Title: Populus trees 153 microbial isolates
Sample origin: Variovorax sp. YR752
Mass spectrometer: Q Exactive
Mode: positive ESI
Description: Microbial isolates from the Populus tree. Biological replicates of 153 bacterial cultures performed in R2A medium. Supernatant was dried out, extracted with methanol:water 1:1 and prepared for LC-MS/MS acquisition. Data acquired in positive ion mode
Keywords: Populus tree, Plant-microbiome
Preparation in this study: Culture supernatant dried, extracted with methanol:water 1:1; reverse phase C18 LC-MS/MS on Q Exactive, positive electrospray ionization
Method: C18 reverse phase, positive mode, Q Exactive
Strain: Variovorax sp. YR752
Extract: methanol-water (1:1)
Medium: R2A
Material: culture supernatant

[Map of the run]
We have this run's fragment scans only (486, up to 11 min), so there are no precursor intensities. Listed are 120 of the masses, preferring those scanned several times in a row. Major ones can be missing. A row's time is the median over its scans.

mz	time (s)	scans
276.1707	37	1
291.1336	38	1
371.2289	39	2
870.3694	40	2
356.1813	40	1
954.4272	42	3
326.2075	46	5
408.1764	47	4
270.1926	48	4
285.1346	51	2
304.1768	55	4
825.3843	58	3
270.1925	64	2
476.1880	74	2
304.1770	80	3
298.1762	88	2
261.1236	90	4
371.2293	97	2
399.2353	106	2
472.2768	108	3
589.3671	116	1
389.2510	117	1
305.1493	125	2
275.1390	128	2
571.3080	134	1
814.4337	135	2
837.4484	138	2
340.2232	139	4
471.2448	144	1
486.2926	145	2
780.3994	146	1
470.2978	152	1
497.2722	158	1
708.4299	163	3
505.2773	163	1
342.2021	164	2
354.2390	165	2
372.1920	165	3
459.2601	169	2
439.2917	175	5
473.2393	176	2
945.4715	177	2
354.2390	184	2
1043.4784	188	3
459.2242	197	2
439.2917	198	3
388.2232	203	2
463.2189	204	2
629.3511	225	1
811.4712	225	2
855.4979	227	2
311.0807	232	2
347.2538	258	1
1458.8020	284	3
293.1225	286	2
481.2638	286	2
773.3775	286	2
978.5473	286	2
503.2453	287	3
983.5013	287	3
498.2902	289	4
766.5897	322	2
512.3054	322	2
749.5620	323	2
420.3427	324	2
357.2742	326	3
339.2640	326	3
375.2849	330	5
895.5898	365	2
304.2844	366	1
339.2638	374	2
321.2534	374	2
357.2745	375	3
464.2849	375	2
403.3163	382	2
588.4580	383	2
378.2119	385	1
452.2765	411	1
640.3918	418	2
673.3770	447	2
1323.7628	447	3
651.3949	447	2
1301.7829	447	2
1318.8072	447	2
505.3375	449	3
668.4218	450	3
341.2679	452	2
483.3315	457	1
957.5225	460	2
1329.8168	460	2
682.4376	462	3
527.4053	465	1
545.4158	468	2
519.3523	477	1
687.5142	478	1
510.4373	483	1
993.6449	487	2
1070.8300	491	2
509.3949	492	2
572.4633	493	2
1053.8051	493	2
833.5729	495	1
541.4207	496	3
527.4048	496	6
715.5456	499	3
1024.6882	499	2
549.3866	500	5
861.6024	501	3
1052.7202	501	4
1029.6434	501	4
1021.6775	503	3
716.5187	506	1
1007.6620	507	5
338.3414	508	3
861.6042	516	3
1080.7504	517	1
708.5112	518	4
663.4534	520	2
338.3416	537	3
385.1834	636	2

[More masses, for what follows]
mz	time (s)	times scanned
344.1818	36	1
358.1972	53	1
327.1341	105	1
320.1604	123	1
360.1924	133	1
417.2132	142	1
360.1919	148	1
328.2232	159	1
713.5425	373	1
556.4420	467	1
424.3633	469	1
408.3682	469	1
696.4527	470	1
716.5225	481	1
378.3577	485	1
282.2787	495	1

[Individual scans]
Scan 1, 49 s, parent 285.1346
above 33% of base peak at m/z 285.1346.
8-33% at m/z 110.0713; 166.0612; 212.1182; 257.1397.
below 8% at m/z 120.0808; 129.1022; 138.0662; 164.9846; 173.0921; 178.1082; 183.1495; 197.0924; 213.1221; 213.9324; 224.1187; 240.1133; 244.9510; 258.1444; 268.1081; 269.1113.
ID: [M+H]+ of C15H16N4O2; a weak lead is CYCLO(-HIS-PHE), O=C1NC(Cc2cnc[nH]2)C(=O)NC1Cc1ccccc1 or something close to it.
Annotated peaks: 110.0713: C5H8N3+ loss of C10H9NO2; 120.0808: C8H10N+ loss of C7H7N3O2; 138.0662: C6H8N3O+ loss of C9H9NO; 166.0612: C7H8N3O2+ loss of C8H9N; 212.1182: C13H14N3+ loss of C2H3NO2; 240.1133: C14H14N3O+ loss of CH3NO; 257.1397: C14H17N4O+ loss of CO; 268.1081: C15H14N3O2+ loss of NH3; 285.1346: C15H17N4O2+ precursor

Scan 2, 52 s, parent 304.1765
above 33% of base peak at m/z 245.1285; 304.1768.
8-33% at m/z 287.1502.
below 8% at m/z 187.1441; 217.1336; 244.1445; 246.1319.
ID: [M+H]+ of C15H21N5O2; a weak lead is N=C(N)NCCCC1NC(=O)C(Cc2ccccc2)NC1=O or something close to it.
Annotated peaks: 187.1441: C9H19N2O2+ loss of C6H3N3; 217.1336: C13H17N2O+ loss of C2H5N3O; 244.1445: C14H18N3O+ loss of CH4N2O; 245.1285: C14H17N2O2+ loss of CH5N3; 287.1502: C15H19N4O2+ loss of NH3; 304.1768: C15H22N5O2+ precursor

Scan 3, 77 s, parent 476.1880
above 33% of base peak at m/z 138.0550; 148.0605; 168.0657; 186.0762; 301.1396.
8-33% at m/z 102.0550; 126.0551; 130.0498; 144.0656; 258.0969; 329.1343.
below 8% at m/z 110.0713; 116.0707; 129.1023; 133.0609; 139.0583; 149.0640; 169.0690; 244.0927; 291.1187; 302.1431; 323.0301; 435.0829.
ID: Formula C19H29N3O11, ion [M+H]+. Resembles (anNAM)-Ae (C(CC(NC(=O)C(C)NC(=O)C(C)OC1C(O)C2COC(O2)C1NC(C)=O)C(=O)O)C(=O)O) but not peak for peak; possibly an isomer.
Annotated peaks: 102.0550: C4H8NO2+; 116.0707: C5H10NO2+; 126.0551: C6H8NO2+; 129.1023: C6H13N2O+; 130.0498: C5H8NO3+; 138.0550: C7H8NO2+; 144.0656: C6H10NO3+; 148.0605: C5H10NO4+; 168.0657: C8H10NO3+; 186.0762: C8H12NO4+; 258.0969: C11H16NO6+; 301.1396: C13H21N2O6+ loss of C6H9NO5; 329.1343: C14H21N2O7+ loss of C5H9NO4

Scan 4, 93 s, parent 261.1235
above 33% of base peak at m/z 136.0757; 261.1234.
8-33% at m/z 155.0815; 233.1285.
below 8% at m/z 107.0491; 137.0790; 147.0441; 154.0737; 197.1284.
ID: Formula C14H16N2O3, ion [M+H]+. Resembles cyclo(tyrosyl-prolyl) (O=C1C(Cc2ccc(O)cc2)N=C(O)C2CCCN12) but not peak for peak; possibly an isomer.
Annotated peaks: 107.0491: C7H7O+ loss of C7H10N2O2; 136.0757: C8H10NO+ loss of C6H7NO2; 147.0441: C9H7O2+ loss of C5H10N2O; 155.0815: C7H11N2O2+ loss of C7H6O; 233.1285: C13H17N2O2+ loss of CO; 261.1234: C14H17N2O3+ precursor

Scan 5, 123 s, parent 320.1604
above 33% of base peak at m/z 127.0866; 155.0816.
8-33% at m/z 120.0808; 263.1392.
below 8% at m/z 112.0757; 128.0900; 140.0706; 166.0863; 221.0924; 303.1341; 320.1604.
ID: Likely Gly-Pro-Phe, NCC(=O)N1CCCC1C(=O)NC(Cc1ccccc1)C(=O)O or a close isomer (C16H21N3O4, [M+H]+). Likely class: Polypeptides.
Annotated peaks: 120.0808: C8H10N+; 127.0866: C6H11N2O+ loss of C10H11NO3; 155.0816: C7H11N2O2+ loss of C9H11NO2; 166.0863: C9H12NO2+ loss of C7H10N2O2; 263.1392: C14H19N2O3+ loss of C2H3NO; 303.1341: C16H19N2O4+ loss of NH3; 320.1604: C16H22N3O4+ precursor

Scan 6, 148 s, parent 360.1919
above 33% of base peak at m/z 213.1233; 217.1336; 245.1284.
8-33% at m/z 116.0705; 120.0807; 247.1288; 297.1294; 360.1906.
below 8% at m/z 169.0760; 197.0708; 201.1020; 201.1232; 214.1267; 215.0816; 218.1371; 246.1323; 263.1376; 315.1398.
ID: Likely Phe-Pro-Pro, NC(Cc1ccccc1)C(=O)N1CCCC1C(=O)N1CCCC1C(=O)O or a close isomer (C19H25N3O4, [M+H]+).
Annotated peaks: 116.0705: C5H10NO2+; 120.0807: C8H10N+; 201.1232: C9H17N2O3+ loss of C10H9NO; 213.1233: C10H17N2O3+ loss of C9H9NO; 217.1336: C13H17N2O+ loss of C6H9NO3; 245.1284: C14H17N2O2+ loss of C5H9NO2; 360.1906: C19H26N3O4+ precursor

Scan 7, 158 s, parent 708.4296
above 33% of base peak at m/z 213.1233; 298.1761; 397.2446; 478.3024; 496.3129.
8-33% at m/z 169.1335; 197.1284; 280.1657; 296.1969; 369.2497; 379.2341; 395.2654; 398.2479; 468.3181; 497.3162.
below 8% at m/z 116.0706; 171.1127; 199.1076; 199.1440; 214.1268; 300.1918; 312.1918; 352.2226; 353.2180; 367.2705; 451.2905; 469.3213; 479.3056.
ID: Likely CC(C)C(NC(=O)C(NC(=O)C1CCCN1C(=O)C(N)C(C)O)C(C)C)C(=O)NC(C(=O)N1CCCC1C(=O)N1CCCC1C(=O)O)C(C)C or a close isomer (C34H57N7O9, [M+H]+). Likely class: Polypeptides.
Annotated peaks: 116.0706: C5H10NO2+; 169.1335: C9H17N2O+; 197.1284: C10H17N2O2+; 199.1076: C9H15N2O3+; 199.1440: C10H19N2O2+; 213.1233: C10H17N2O3+; 280.1657: C14H22N3O3+; 296.1969: C15H26N3O3+; 298.1761: C14H24N3O4+; 300.1918: C14H26N3O4+; 312.1918: C15H26N3O4+; 496.3129: C24H42N5O6+

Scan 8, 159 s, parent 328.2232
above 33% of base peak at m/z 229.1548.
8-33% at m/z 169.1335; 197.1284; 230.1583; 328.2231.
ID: [M+H]+ of C16H29N3O4; a weak lead is Diprotin B, CC(C)CC(NC(=O)C1CCCN1C(=O)C(N)C(C)C)C(=O)O or something close to it.
Ranked candidates for C16H29N3O4 [M+H]+: 31% Diprotin B, CC(C)CC(NC(=O)C1CCCN1C(=O)C(N)C(C)C)C(=O)O; 31% CCC(C)C(NC(=O)C1CCCN1C(=O)C(N)C(C)C)C(=O)O; 38% other
Annotated peaks: 169.1335: C9H17N2O+ loss of C7H13NO3; 197.1284: C10H17N2O2+ loss of C6H13NO2; 229.1548: C11H21N2O3+ loss of C5H9NO; 328.2231: C16H30N3O4+ precursor

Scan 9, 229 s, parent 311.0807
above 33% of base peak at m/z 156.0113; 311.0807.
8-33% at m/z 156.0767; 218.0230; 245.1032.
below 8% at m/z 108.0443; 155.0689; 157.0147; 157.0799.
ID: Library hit: Sulfadimethoxine; C12H14N4O4S; [M+H]+; COc1cc(NS(=O)(=O)c2ccc(N)cc2)nc(OC)n1. Regioisomers cannot be ruled out by MS2.
Annotated peaks: 108.0443: C6H6NO+; 156.0113: C6H6NO2S+ (*S(=O)(=O)c1ccc(N)cc1); 156.0767: C6H10N3O2+ (*Nc1cc(OC)nc(OC)n1); 218.0230: C6H8N3O4S+ (*S(=O)(=O)Nc1cc(OC)nc(OC)n1); 245.1032: C12H13N4O2+ loss of H2O2S; 311.0807: C12H15N4O4S+ precursor

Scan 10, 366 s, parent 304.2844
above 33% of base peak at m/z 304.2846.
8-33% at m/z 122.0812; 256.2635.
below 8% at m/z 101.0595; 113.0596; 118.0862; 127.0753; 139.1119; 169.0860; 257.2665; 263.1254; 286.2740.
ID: [M+H]+ of C17H37NO3; a weak lead is N,N-bis(2-hydroxyethyl)tridecan-1-amine oxide, CCCCCCCCCCCCC[N+]([O-])(CCO)CCO or something close to it.
Annotated peaks: 101.0595: C5H9O2+; 113.0596: C6H9O2+; 118.0862: C5H12NO2+ loss of C12H26O; 122.0812: C4H12NO3+ loss of C13H26; 127.0753: C7H11O2+; 139.1119: C9H15O+; 256.2635: C16H34NO+ loss of CH4O2; 286.2740: C17H36NO2+ loss of H2O; 304.2846: C17H38NO3+ precursor

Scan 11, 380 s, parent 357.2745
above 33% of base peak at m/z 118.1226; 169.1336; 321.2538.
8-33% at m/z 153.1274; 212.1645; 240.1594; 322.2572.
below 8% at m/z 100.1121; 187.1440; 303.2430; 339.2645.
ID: Tentatively CCCCCCCC=CC(=O)NC(CO)C(=O)NC(CO)CC(C)C (C19H36N2O4, [M+H]+). Likely class: Carboxylic acids and derivatives.
Ranked candidates for C19H36N2O4 [M+H]+: 63% CCCCCCCC=CC(=O)NC(CO)C(=O)NC(CO)CC(C)C; 37% other
Annotated peaks: 118.1226: C6H16NO+; 153.1274: C10H17O+; 169.1336: C9H17N2O+ loss of C10H20O3; 212.1645: C12H22NO2+ loss of C7H15NO2; 240.1594: C13H22NO3+ loss of C6H15NO; 303.2430: C19H31N2O+ loss of 3 H2O; 321.2538: C19H33N2O2+ loss of 2 H2O; 339.2645: C19H35N2O3+ loss of H2O

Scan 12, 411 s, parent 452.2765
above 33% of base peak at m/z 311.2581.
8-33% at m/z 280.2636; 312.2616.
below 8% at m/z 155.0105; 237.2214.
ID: [M+H]+ of LPE 16:1, C21H42NO7P (rule-based lipid annotation). Double-bond position and branching are not determined.
Annotated peaks: 155.0105: C3H8O5P+; 237.2214: C16H29O+; 280.2636: C18H34NO+ loss of C3H9O6P; 311.2581: C19H35O3+ loss of C2H8NO4P

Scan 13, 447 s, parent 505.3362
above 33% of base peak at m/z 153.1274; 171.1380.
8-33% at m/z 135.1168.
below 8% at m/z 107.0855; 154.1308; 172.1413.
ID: Putatively Rha-C10-C10 (C26H48O9, [M+H]+): C(C(=O)OC(CCCCCCC)CC(=O)O)C(CCCCCCC)OC1OC(C)C(O)C(O)C1O Regioisomers cannot be ruled out by MS2.
Annotated peaks: 107.0855: C8H11+; 135.1168: C10H15+; 153.1274: C10H17O+; 171.1380: C10H19O2+

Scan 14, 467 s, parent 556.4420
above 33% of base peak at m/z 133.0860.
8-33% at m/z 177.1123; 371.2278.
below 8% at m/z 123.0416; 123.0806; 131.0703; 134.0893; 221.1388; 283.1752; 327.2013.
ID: [M+NH4]+ of C28H58O9; a weak lead is Octaethylene glycol monododecyl ether, CCCCCCCCCCCCOCCOCCOCCOCCOCCOCCOCCOCCO or something close to it. Likely class: Organooxygen compounds.
Annotated peaks: 123.0806: C8H11O+; 131.0703: C6H11O3+; 133.0860: C6H13O3+; 177.1123: C8H17O4+; 283.1752: C12H27O7+; 327.2013: C14H31O8+; 371.2278: C16H35O9+ loss of C12H27N

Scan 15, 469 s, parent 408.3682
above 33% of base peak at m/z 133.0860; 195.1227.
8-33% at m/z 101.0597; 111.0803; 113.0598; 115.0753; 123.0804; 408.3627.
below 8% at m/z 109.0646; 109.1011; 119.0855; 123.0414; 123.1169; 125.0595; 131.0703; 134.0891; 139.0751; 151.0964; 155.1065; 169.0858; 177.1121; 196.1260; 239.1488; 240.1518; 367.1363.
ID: [M+NH4]+ of C22H46O5; a weak lead is 2-[2-[2-(2-tetradecoxyethoxy)ethoxy]ethoxy]ethanol, CCCCCCCCCCCCCCOCCOCCOCCOCCO or something close to it.
Annotated peaks: 101.0597: C5H9O2+; 109.0646: C7H9O+; 109.1011: C8H13+; 111.0803: C7H11O+; 113.0598: C6H9O2+; 115.0753: C6H11O2+; 123.0804: C8H11O+; 123.1169: C9H15+; 151.0964: C6H15O4+; 195.1227: C8H19O5+

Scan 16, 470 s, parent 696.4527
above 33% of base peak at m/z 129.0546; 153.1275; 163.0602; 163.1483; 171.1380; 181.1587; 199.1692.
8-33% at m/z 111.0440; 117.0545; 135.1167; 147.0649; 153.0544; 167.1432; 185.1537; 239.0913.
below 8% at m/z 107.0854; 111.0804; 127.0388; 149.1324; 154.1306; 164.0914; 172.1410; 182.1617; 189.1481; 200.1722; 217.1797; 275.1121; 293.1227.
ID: [M+NH4]+ of C34H62O13; a weak lead is CCCCCCCCCC(CC(=O)OC(CCCCCCC)CC(=O)O)OC1OC(C)C(O)C(O)C1OC1OC(C)C(O)C(O)C1O or something close to it.
Annotated peaks: 107.0854: C8H11+; 111.0440: C6H7O2+; 111.0804: C7H11O+; 117.0545: C5H9O3+; 127.0388: C6H7O3+; 129.0546: C6H9O3+; 135.1167: C10H15+; 147.0649: C6H11O4+; 149.1324: C11H17+; 153.0544: C8H9O3+; 153.1275: C10H17O+; 163.0602: C6H11O5+; 163.1483: C12H19+; 164.0914: C6H14NO4+; 167.1432: C11H19O+; 171.1380: C10H19O2+; 181.1587: C12H21O+; 185.1537: C11H21O2+; 189.1481: C10H21O3+; 199.1692: C12H23O2+; 217.1797: C12H25O3+; 239.0913: C12H15O5+; 275.1121: C12H19O7+; 293.1227: C12H21O8+

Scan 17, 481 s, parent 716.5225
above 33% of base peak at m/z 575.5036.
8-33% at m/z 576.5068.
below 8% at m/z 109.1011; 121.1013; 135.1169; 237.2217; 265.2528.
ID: Level 3: PE 34:2 | C39H74NO8P | [M+H]+.
Annotated peaks: 109.1011: C8H13+; 121.1013: C9H13+; 135.1169: C10H15+; 237.2217: C16H29O+; 265.2528: C18H33O+; 575.5036: C37H67O4+ loss of C2H8NO4P

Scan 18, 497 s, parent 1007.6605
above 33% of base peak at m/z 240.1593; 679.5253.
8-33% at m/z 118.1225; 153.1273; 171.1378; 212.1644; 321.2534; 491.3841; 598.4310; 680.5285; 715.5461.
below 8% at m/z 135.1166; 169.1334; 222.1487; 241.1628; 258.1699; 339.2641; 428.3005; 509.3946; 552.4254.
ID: [M+H]+ of C51H94N2O17; a weak lead is CCCCCCCC(CC(=O)NC(CO)C(=O)NC(CO)CC(C)C)OC(=O)CC(CCCCCCC)OC(=O)CC(CCCCCCC)OC1OC(C)C(O)C(OC2OC(C)C(O)C(O)C2O)C1O or something close to it. Likely class: Fatty Acyls.
Ranked candidates for C51H94N2O17 [M+H]+: 19% CCCCCCCC(CC(=O)NC(CO)C(=O)NC(CO)CC(C)C)OC(=O)CC(CCCCCCC)OC(=O)CC(CCCCCCC)OC1OC(C)C(O)C(OC2OC(C)C(O)C(O)C2O)C1O; 81% other
Annotated peaks: 118.1225: C6H16NO+; 153.1273: C10H17O+; 169.1334: C9H17N2O+; 171.1378: C10H19O2+; 212.1644: C12H22NO2+; 240.1593: C13H22NO3+; 258.1699: C13H24NO4+; 321.2534: C19H33N2O2+; 339.2641: C19H35N2O3+; 428.3005: C23H42NO6+; 491.3841: C29H51N2O4+; 509.3946: C29H53N2O5+; 598.4310: C33H60NO8+; 679.5253: C39H71N2O7+; 715.5461: C39H75N2O9+

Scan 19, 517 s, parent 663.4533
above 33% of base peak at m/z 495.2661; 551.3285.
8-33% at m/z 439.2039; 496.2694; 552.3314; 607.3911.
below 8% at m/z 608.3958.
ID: Likely Tris(2,4-di-tert-butylphenyl)phosphate, CC(C)(C)c1ccc(OP(=O)(Oc2ccc(C(C)(C)C)cc2C(C)(C)C)Oc2ccc(C(C)(C)C)cc2C(C)(C)C)c(C(C)(C)C)c1 (C42H63O4P, [M+H]+). Likely class: Organic phosphoric acids and derivatives.
Ranked candidates for C42H63O4P [M+H]+: 84% Tris(2,4-di-tert-butylphenyl)phosphate, CC(C)(C)c1ccc(OP(=O)(Oc2ccc(C(C)(C)C)cc2C(C)(C)C)Oc2ccc(C(C)(C)C)cc2C(C)(C)C)c(C(C)(C)C)c1; 16% other
Annotated peaks: 439.2039: C26H32O4P+; 495.2661: C30H40O4P+ loss of C12H24; 551.3285: C34H48O4P+ loss of C8H16; 607.3911: C38H56O4P+ loss of C4H8

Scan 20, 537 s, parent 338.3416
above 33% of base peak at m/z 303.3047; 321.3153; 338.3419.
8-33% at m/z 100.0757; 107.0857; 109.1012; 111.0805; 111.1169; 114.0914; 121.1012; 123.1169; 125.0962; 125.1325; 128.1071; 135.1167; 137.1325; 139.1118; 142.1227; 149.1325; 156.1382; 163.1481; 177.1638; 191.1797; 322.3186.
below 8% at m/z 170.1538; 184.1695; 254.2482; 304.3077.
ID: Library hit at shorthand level: FA 22:1 amide | C22H43NO | [M+H]+.
Annotated peaks: 109.1012: C8H13+; 111.1169: C8H15+; 114.0914: C6H12NO+; 121.1012: C9H13+; 123.1169: C9H15+; 125.1325: C9H17+; 128.1071: C7H14NO+; 135.1167: C10H15+; 137.1325: C10H17+; 139.1118: C9H15O+ loss of C13H29N; 142.1227: C8H16NO+ loss of C14H28; 149.1325: C11H17+; 156.1382: C9H18NO+ loss of C13H26; 163.1481: C12H19+; 170.1538: C10H20NO+ loss of C12H24; 177.1638: C13H21+; 184.1695: C11H22NO+ loss of C11H22; 254.2482: C16H32NO+ loss of C6H12; 303.3047: C22H39+ loss of H2O + NH3; 321.3153: C22H41O+ loss of NH3; 338.3419: C22H44NO+ precursor

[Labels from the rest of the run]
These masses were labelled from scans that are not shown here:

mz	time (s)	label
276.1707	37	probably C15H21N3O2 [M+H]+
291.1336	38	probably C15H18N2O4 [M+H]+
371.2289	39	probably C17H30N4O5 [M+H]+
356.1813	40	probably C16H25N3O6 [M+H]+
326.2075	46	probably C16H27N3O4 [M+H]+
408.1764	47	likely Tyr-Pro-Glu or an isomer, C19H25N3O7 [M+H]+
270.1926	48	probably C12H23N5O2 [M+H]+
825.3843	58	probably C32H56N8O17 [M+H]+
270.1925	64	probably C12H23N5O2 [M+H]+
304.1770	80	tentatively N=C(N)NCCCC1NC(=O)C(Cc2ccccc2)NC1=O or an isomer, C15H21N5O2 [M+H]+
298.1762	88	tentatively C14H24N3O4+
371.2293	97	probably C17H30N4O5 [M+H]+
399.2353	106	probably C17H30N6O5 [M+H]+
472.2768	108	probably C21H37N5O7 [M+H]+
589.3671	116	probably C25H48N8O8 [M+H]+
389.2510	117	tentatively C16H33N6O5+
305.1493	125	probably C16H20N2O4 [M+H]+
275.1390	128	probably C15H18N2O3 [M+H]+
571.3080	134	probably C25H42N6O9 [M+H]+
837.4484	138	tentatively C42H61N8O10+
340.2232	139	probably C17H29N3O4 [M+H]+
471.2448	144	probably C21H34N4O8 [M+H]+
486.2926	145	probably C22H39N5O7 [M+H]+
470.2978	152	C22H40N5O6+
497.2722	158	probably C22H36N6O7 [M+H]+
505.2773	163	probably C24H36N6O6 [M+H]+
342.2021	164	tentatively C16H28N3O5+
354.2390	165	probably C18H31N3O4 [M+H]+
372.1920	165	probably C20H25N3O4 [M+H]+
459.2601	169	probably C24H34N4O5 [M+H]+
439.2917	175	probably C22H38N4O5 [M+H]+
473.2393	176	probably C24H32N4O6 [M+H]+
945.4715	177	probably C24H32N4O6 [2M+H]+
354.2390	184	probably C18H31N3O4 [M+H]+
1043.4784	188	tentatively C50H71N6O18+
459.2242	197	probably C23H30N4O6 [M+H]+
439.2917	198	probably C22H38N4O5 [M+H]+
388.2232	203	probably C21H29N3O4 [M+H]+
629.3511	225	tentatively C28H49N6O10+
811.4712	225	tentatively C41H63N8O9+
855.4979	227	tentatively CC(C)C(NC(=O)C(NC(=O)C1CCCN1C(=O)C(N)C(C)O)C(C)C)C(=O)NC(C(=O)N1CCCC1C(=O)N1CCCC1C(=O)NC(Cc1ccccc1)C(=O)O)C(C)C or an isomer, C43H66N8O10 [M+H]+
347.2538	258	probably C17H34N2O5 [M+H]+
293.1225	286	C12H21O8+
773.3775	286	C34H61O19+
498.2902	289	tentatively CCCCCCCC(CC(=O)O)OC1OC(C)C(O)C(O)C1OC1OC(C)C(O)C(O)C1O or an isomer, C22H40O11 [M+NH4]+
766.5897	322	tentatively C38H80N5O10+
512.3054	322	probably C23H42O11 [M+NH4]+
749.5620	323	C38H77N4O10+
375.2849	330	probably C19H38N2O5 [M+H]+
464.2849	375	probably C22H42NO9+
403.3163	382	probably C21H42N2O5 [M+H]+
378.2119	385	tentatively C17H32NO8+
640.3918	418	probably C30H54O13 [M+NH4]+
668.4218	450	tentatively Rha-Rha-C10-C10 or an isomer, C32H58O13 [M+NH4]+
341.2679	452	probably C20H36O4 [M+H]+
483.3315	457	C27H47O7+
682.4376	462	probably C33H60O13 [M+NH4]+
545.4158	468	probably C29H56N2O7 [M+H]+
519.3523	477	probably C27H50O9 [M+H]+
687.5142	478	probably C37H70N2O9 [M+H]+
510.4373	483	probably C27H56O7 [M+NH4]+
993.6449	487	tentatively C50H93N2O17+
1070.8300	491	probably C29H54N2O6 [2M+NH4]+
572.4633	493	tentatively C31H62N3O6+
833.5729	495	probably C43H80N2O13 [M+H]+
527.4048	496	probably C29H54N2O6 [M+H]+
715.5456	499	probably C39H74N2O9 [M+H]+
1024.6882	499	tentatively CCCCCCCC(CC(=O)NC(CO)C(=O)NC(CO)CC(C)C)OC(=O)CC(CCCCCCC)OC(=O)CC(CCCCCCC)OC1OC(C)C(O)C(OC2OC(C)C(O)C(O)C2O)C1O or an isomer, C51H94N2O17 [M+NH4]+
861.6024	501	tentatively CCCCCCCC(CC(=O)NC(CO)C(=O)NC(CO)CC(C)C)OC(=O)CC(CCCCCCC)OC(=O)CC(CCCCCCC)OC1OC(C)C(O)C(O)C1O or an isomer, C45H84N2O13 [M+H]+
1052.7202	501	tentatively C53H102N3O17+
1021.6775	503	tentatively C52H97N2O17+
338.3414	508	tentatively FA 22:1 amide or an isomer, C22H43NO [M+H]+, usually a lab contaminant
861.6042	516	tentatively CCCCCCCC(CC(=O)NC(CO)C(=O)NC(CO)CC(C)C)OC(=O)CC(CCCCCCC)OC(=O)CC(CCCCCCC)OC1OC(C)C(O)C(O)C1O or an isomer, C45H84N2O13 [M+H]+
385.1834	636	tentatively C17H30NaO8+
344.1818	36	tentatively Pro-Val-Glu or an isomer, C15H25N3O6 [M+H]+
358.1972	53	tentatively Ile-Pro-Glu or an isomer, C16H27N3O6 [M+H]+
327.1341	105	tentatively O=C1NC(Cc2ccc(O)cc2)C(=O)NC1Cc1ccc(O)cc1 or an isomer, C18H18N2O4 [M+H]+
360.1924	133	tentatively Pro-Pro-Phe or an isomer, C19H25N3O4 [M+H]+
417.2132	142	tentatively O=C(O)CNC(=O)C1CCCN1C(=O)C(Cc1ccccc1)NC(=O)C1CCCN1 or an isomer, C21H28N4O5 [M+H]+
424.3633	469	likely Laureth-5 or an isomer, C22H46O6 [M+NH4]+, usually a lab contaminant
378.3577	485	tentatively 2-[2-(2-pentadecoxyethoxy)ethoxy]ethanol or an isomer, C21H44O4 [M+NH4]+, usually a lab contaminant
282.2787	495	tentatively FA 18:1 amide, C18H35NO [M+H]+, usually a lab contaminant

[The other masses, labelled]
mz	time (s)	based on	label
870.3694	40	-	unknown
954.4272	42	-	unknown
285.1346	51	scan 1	tentatively CYCLO(-HIS-PHE) or an isomer, C15H16N4O2 [M+H]+
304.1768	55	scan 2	tentatively N=C(N)NCCCC1NC(=O)C(Cc2ccccc2)NC1=O or an isomer, C15H21N5O2 [M+H]+
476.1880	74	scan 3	tentatively (anNAM)-Ae or an isomer, C19H29N3O11 [M+H]+
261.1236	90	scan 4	tentatively cyclo(tyrosyl-prolyl) or an isomer, C14H16N2O3 [M+H]+
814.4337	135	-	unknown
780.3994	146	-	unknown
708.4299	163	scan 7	likely CC(C)C(NC(=O)C(NC(=O)C1CCCN1C(=O)C(N)C(C)O)C(C)C)C(=O)NC(C(=O)N1CCCC1C(=O)N1CCCC1C(=O)O)C(C)C or an isomer, C34H57N7O9 [M+H]+
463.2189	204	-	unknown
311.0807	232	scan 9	putatively Sulfadimethoxine, C12H14N4O4S [M+H]+, often an added standard
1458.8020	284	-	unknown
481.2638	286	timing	probably [M+H]+ of the molecule that gives 498.2902 (C22H40O11)
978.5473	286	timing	probably [2M+NH4]+ of the molecule that gives 498.2902 (C22H40O11)
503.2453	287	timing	probably [M+Na]+ of the molecule that gives 498.2902 (C22H40O11)
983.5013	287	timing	probably [2M+Na]+ of the molecule that gives 498.2902 (C22H40O11)
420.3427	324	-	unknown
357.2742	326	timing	probably [M+H-H2O]+ of the molecule that gives 375.2849 (C19H38N2O5)
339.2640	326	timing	probably [M+H-2H2O]+ of the molecule that gives 375.2849 (C19H38N2O5)
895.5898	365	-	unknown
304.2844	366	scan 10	tentatively N,N-bis(2-hydroxyethyl)tridecan-1-amine oxide or an isomer, C17H37NO3 [M+H]+, usually a lab contaminant
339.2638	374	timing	probably [M+H-H2O]+ of the molecule that gives 357.2745 (tentatively CCCCCCCC=CC(=O)NC(CO)C(=O)NC(CO)CC(C)C)
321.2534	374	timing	probably [M+H-2H2O]+ of the molecule that gives 357.2745 (tentatively CCCCCCCC=CC(=O)NC(CO)C(=O)NC(CO)CC(C)C)
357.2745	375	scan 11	tentatively CCCCCCCC=CC(=O)NC(CO)C(=O)NC(CO)CC(C)C, C19H36N2O4 [M+H]+
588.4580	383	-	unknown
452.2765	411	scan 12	LPE 16:1, C21H42NO7P [M+H]+
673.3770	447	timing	probably [M+Na]+ of the molecule that gives 668.4218 (tentatively Rha-Rha-C10-C10 or an isomer)
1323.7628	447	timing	probably [2M+Na]+ of the molecule that gives 668.4218 (tentatively Rha-Rha-C10-C10 or an isomer)
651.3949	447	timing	probably [M+H]+ of the molecule that gives 668.4218 (tentatively Rha-Rha-C10-C10 or an isomer)
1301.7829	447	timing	probably [2M+H]+ of the molecule that gives 668.4218 (tentatively Rha-Rha-C10-C10 or an isomer)
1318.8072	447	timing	probably [2M+NH4]+ of the molecule that gives 668.4218 (tentatively Rha-Rha-C10-C10 or an isomer)
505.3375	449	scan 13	putatively Rha-C10-C10 or an isomer, C26H48O9 [M+H]+
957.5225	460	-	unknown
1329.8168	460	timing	probably [2M+H]+ of the molecule that gives 682.4376 (C33H60O13)
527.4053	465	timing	probably [M+H-H2O]+ of the molecule that gives 545.4158 (C29H56N2O7)
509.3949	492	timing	probably [M+H-H2O]+ of the molecule that gives 527.4048 (C29H54N2O6)
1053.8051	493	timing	probably [2M+H]+ of the molecule that gives 527.4048 (C29H54N2O6)
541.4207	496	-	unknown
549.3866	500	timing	probably [M+Na]+ of the molecule that gives 527.4048 (C29H54N2O6)
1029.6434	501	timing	probably [M+Na]+ of the molecule that gives 1024.6882 (C51H94N2O17)
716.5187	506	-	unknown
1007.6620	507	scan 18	tentatively CCCCCCCC(CC(=O)NC(CO)C(=O)NC(CO)CC(C)C)OC(=O)CC(CCCCCCC)OC(=O)CC(CCCCCCC)OC1OC(C)C(O)C(OC2OC(C)C(O)C(O)C2O)C1O or an isomer, C51H94N2O17 [M+H]+
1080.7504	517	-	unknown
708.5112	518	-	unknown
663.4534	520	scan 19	likely Tris(2,4-di-tert-butylphenyl)phosphate, C42H63O4P [M+H]+, usually a lab contaminant
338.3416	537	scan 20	putatively FA 22:1 amide, C22H43NO [M+H]+, usually a lab contaminant
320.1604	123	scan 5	likely Gly-Pro-Phe or an isomer, C16H21N3O4 [M+H]+
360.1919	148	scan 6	likely Phe-Pro-Pro or an isomer, C19H25N3O4 [M+H]+
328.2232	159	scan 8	tentatively Diprotin B or an isomer, C16H29N3O4 [M+H]+
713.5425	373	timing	probably [2M+H]+ of the molecule that gives 357.2745 (tentatively CCCCCCCC=CC(=O)NC(CO)C(=O)NC(CO)CC(C)C)
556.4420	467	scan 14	tentatively Octaethylene glycol monododecyl ether or an isomer, C28H58O9 [M+NH4]+, usually a lab contaminant
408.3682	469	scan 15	tentatively 2-[2-[2-(2-tetradecoxyethoxy)ethoxy]ethoxy]ethanol or an isomer, C22H46O5 [M+NH4]+, usually a lab contaminant
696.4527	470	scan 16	tentatively CCCCCCCCCC(CC(=O)OC(CCCCCCC)CC(=O)O)OC1OC(C)C(O)C(O)C1OC1OC(C)C(O)C(O)C1O or an isomer, C34H62O13 [M+NH4]+
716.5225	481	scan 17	PE 34:2, C39H74NO8P [M+H]+

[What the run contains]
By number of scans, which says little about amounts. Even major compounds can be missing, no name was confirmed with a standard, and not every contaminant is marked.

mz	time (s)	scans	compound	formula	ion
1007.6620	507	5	tentatively CCCCCCCC(CC(=O)NC(CO)C(=O)NC(CO)CC(C)C)OC(=O)CC(CCCCCCC)OC(=O)CC(CCCCCCC)OC1OC(C)C(O)C(OC2OC(C)C(O)C(O)C2O)C1O or an isomer	C51H94N2O17	[M+H]+
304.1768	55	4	tentatively N=C(N)NCCCC1NC(=O)C(Cc2ccccc2)NC1=O or an isomer	C15H21N5O2	[M+H]+
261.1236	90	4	tentatively cyclo(tyrosyl-prolyl) or an isomer	C14H16N2O3	[M+H]+
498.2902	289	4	tentatively CCCCCCCC(CC(=O)O)OC1OC(C)C(O)C(O)C1OC1OC(C)C(O)C(O)C1O or an isomer	C22H40O11	[M+NH4]+
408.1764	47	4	likely Tyr-Pro-Glu or an isomer	C19H25N3O7	[M+H]+
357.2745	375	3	tentatively CCCCCCCC=CC(=O)NC(CO)C(=O)NC(CO)CC(C)C	C19H36N2O4	[M+H]+
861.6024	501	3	tentatively CCCCCCCC(CC(=O)NC(CO)C(=O)NC(CO)CC(C)C)OC(=O)CC(CCCCCCC)OC(=O)CC(CCCCCCC)OC1OC(C)C(O)C(O)C1O or an isomer	C45H84N2O13	[M+H]+
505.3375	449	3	putatively Rha-C10-C10 or an isomer	C26H48O9	[M+H]+
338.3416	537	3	putatively FA 22:1 amide, usually a lab contaminant	C22H43NO	[M+H]+
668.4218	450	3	tentatively Rha-Rha-C10-C10 or an isomer	C32H58O13	[M+NH4]+
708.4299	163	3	likely CC(C)C(NC(=O)C(NC(=O)C1CCCN1C(=O)C(N)C(C)O)C(C)C)C(=O)NC(C(=O)N1CCCC1C(=O)N1CCCC1C(=O)O)C(C)C or an isomer	C34H57N7O9	[M+H]+
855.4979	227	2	tentatively CC(C)C(NC(=O)C(NC(=O)C1CCCN1C(=O)C(N)C(C)O)C(C)C)C(=O)NC(C(=O)N1CCCC1C(=O)N1CCCC1C(=O)NC(Cc1ccccc1)C(=O)O)C(C)C or an isomer	C43H66N8O10	[M+H]+
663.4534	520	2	likely Tris(2,4-di-tert-butylphenyl)phosphate, usually a lab contaminant	C42H63O4P	[M+H]+
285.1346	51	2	tentatively CYCLO(-HIS-PHE) or an isomer	C15H16N4O2	[M+H]+
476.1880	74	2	tentatively (anNAM)-Ae or an isomer	C19H29N3O11	[M+H]+
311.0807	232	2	putatively Sulfadimethoxine, often an added standard	C12H14N4O4S	[M+H]+
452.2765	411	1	LPE 16:1	C21H42NO7P	[M+H]+
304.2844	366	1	tentatively N,N-bis(2-hydroxyethyl)tridecan-1-amine oxide or an isomer, usually a lab contaminant	C17H37NO3	[M+H]+
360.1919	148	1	likely Phe-Pro-Pro or an isomer	C19H25N3O4	[M+H]+
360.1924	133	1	tentatively Pro-Pro-Phe or an isomer	C19H25N3O4	[M+H]+
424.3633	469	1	likely Laureth-5 or an isomer, usually a lab contaminant	C22H46O6	[M+NH4]+
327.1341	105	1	tentatively O=C1NC(Cc2ccc(O)cc2)C(=O)NC1Cc1ccc(O)cc1 or an isomer	C18H18N2O4	[M+H]+
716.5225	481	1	PE 34:2	C39H74NO8P	[M+H]+
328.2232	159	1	tentatively Diprotin B or an isomer	C16H29N3O4	[M+H]+
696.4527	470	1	tentatively CCCCCCCCCC(CC(=O)OC(CCCCCCC)CC(=O)O)OC1OC(C)C(O)C(O)C1OC1OC(C)C(O)C(O)C1O or an isomer	C34H62O13	[M+NH4]+
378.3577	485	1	tentatively 2-[2-(2-pentadecoxyethoxy)ethoxy]ethanol or an isomer, usually a lab contaminant	C21H44O4	[M+NH4]+
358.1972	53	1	tentatively Ile-Pro-Glu or an isomer	C16H27N3O6	[M+H]+
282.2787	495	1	tentatively FA 18:1 amide, usually a lab contaminant	C18H35NO	[M+H]+
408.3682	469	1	tentatively 2-[2-[2-(2-tetradecoxyethoxy)ethoxy]ethoxy]ethanol or an isomer, usually a lab contaminant	C22H46O5	[M+NH4]+
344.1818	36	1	tentatively Pro-Val-Glu or an isomer	C15H25N3O6	[M+H]+
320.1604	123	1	likely Gly-Pro-Phe or an isomer	C16H21N3O4	[M+H]+
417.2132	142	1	tentatively O=C(O)CNC(=O)C1CCCN1C(=O)C(Cc1ccccc1)NC(=O)C1CCCN1 or an isomer	C21H28N4O5	[M+H]+
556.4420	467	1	tentatively Octaethylene glycol monododecyl ether or an isomer, usually a lab contaminant	C28H58O9	[M+NH4]+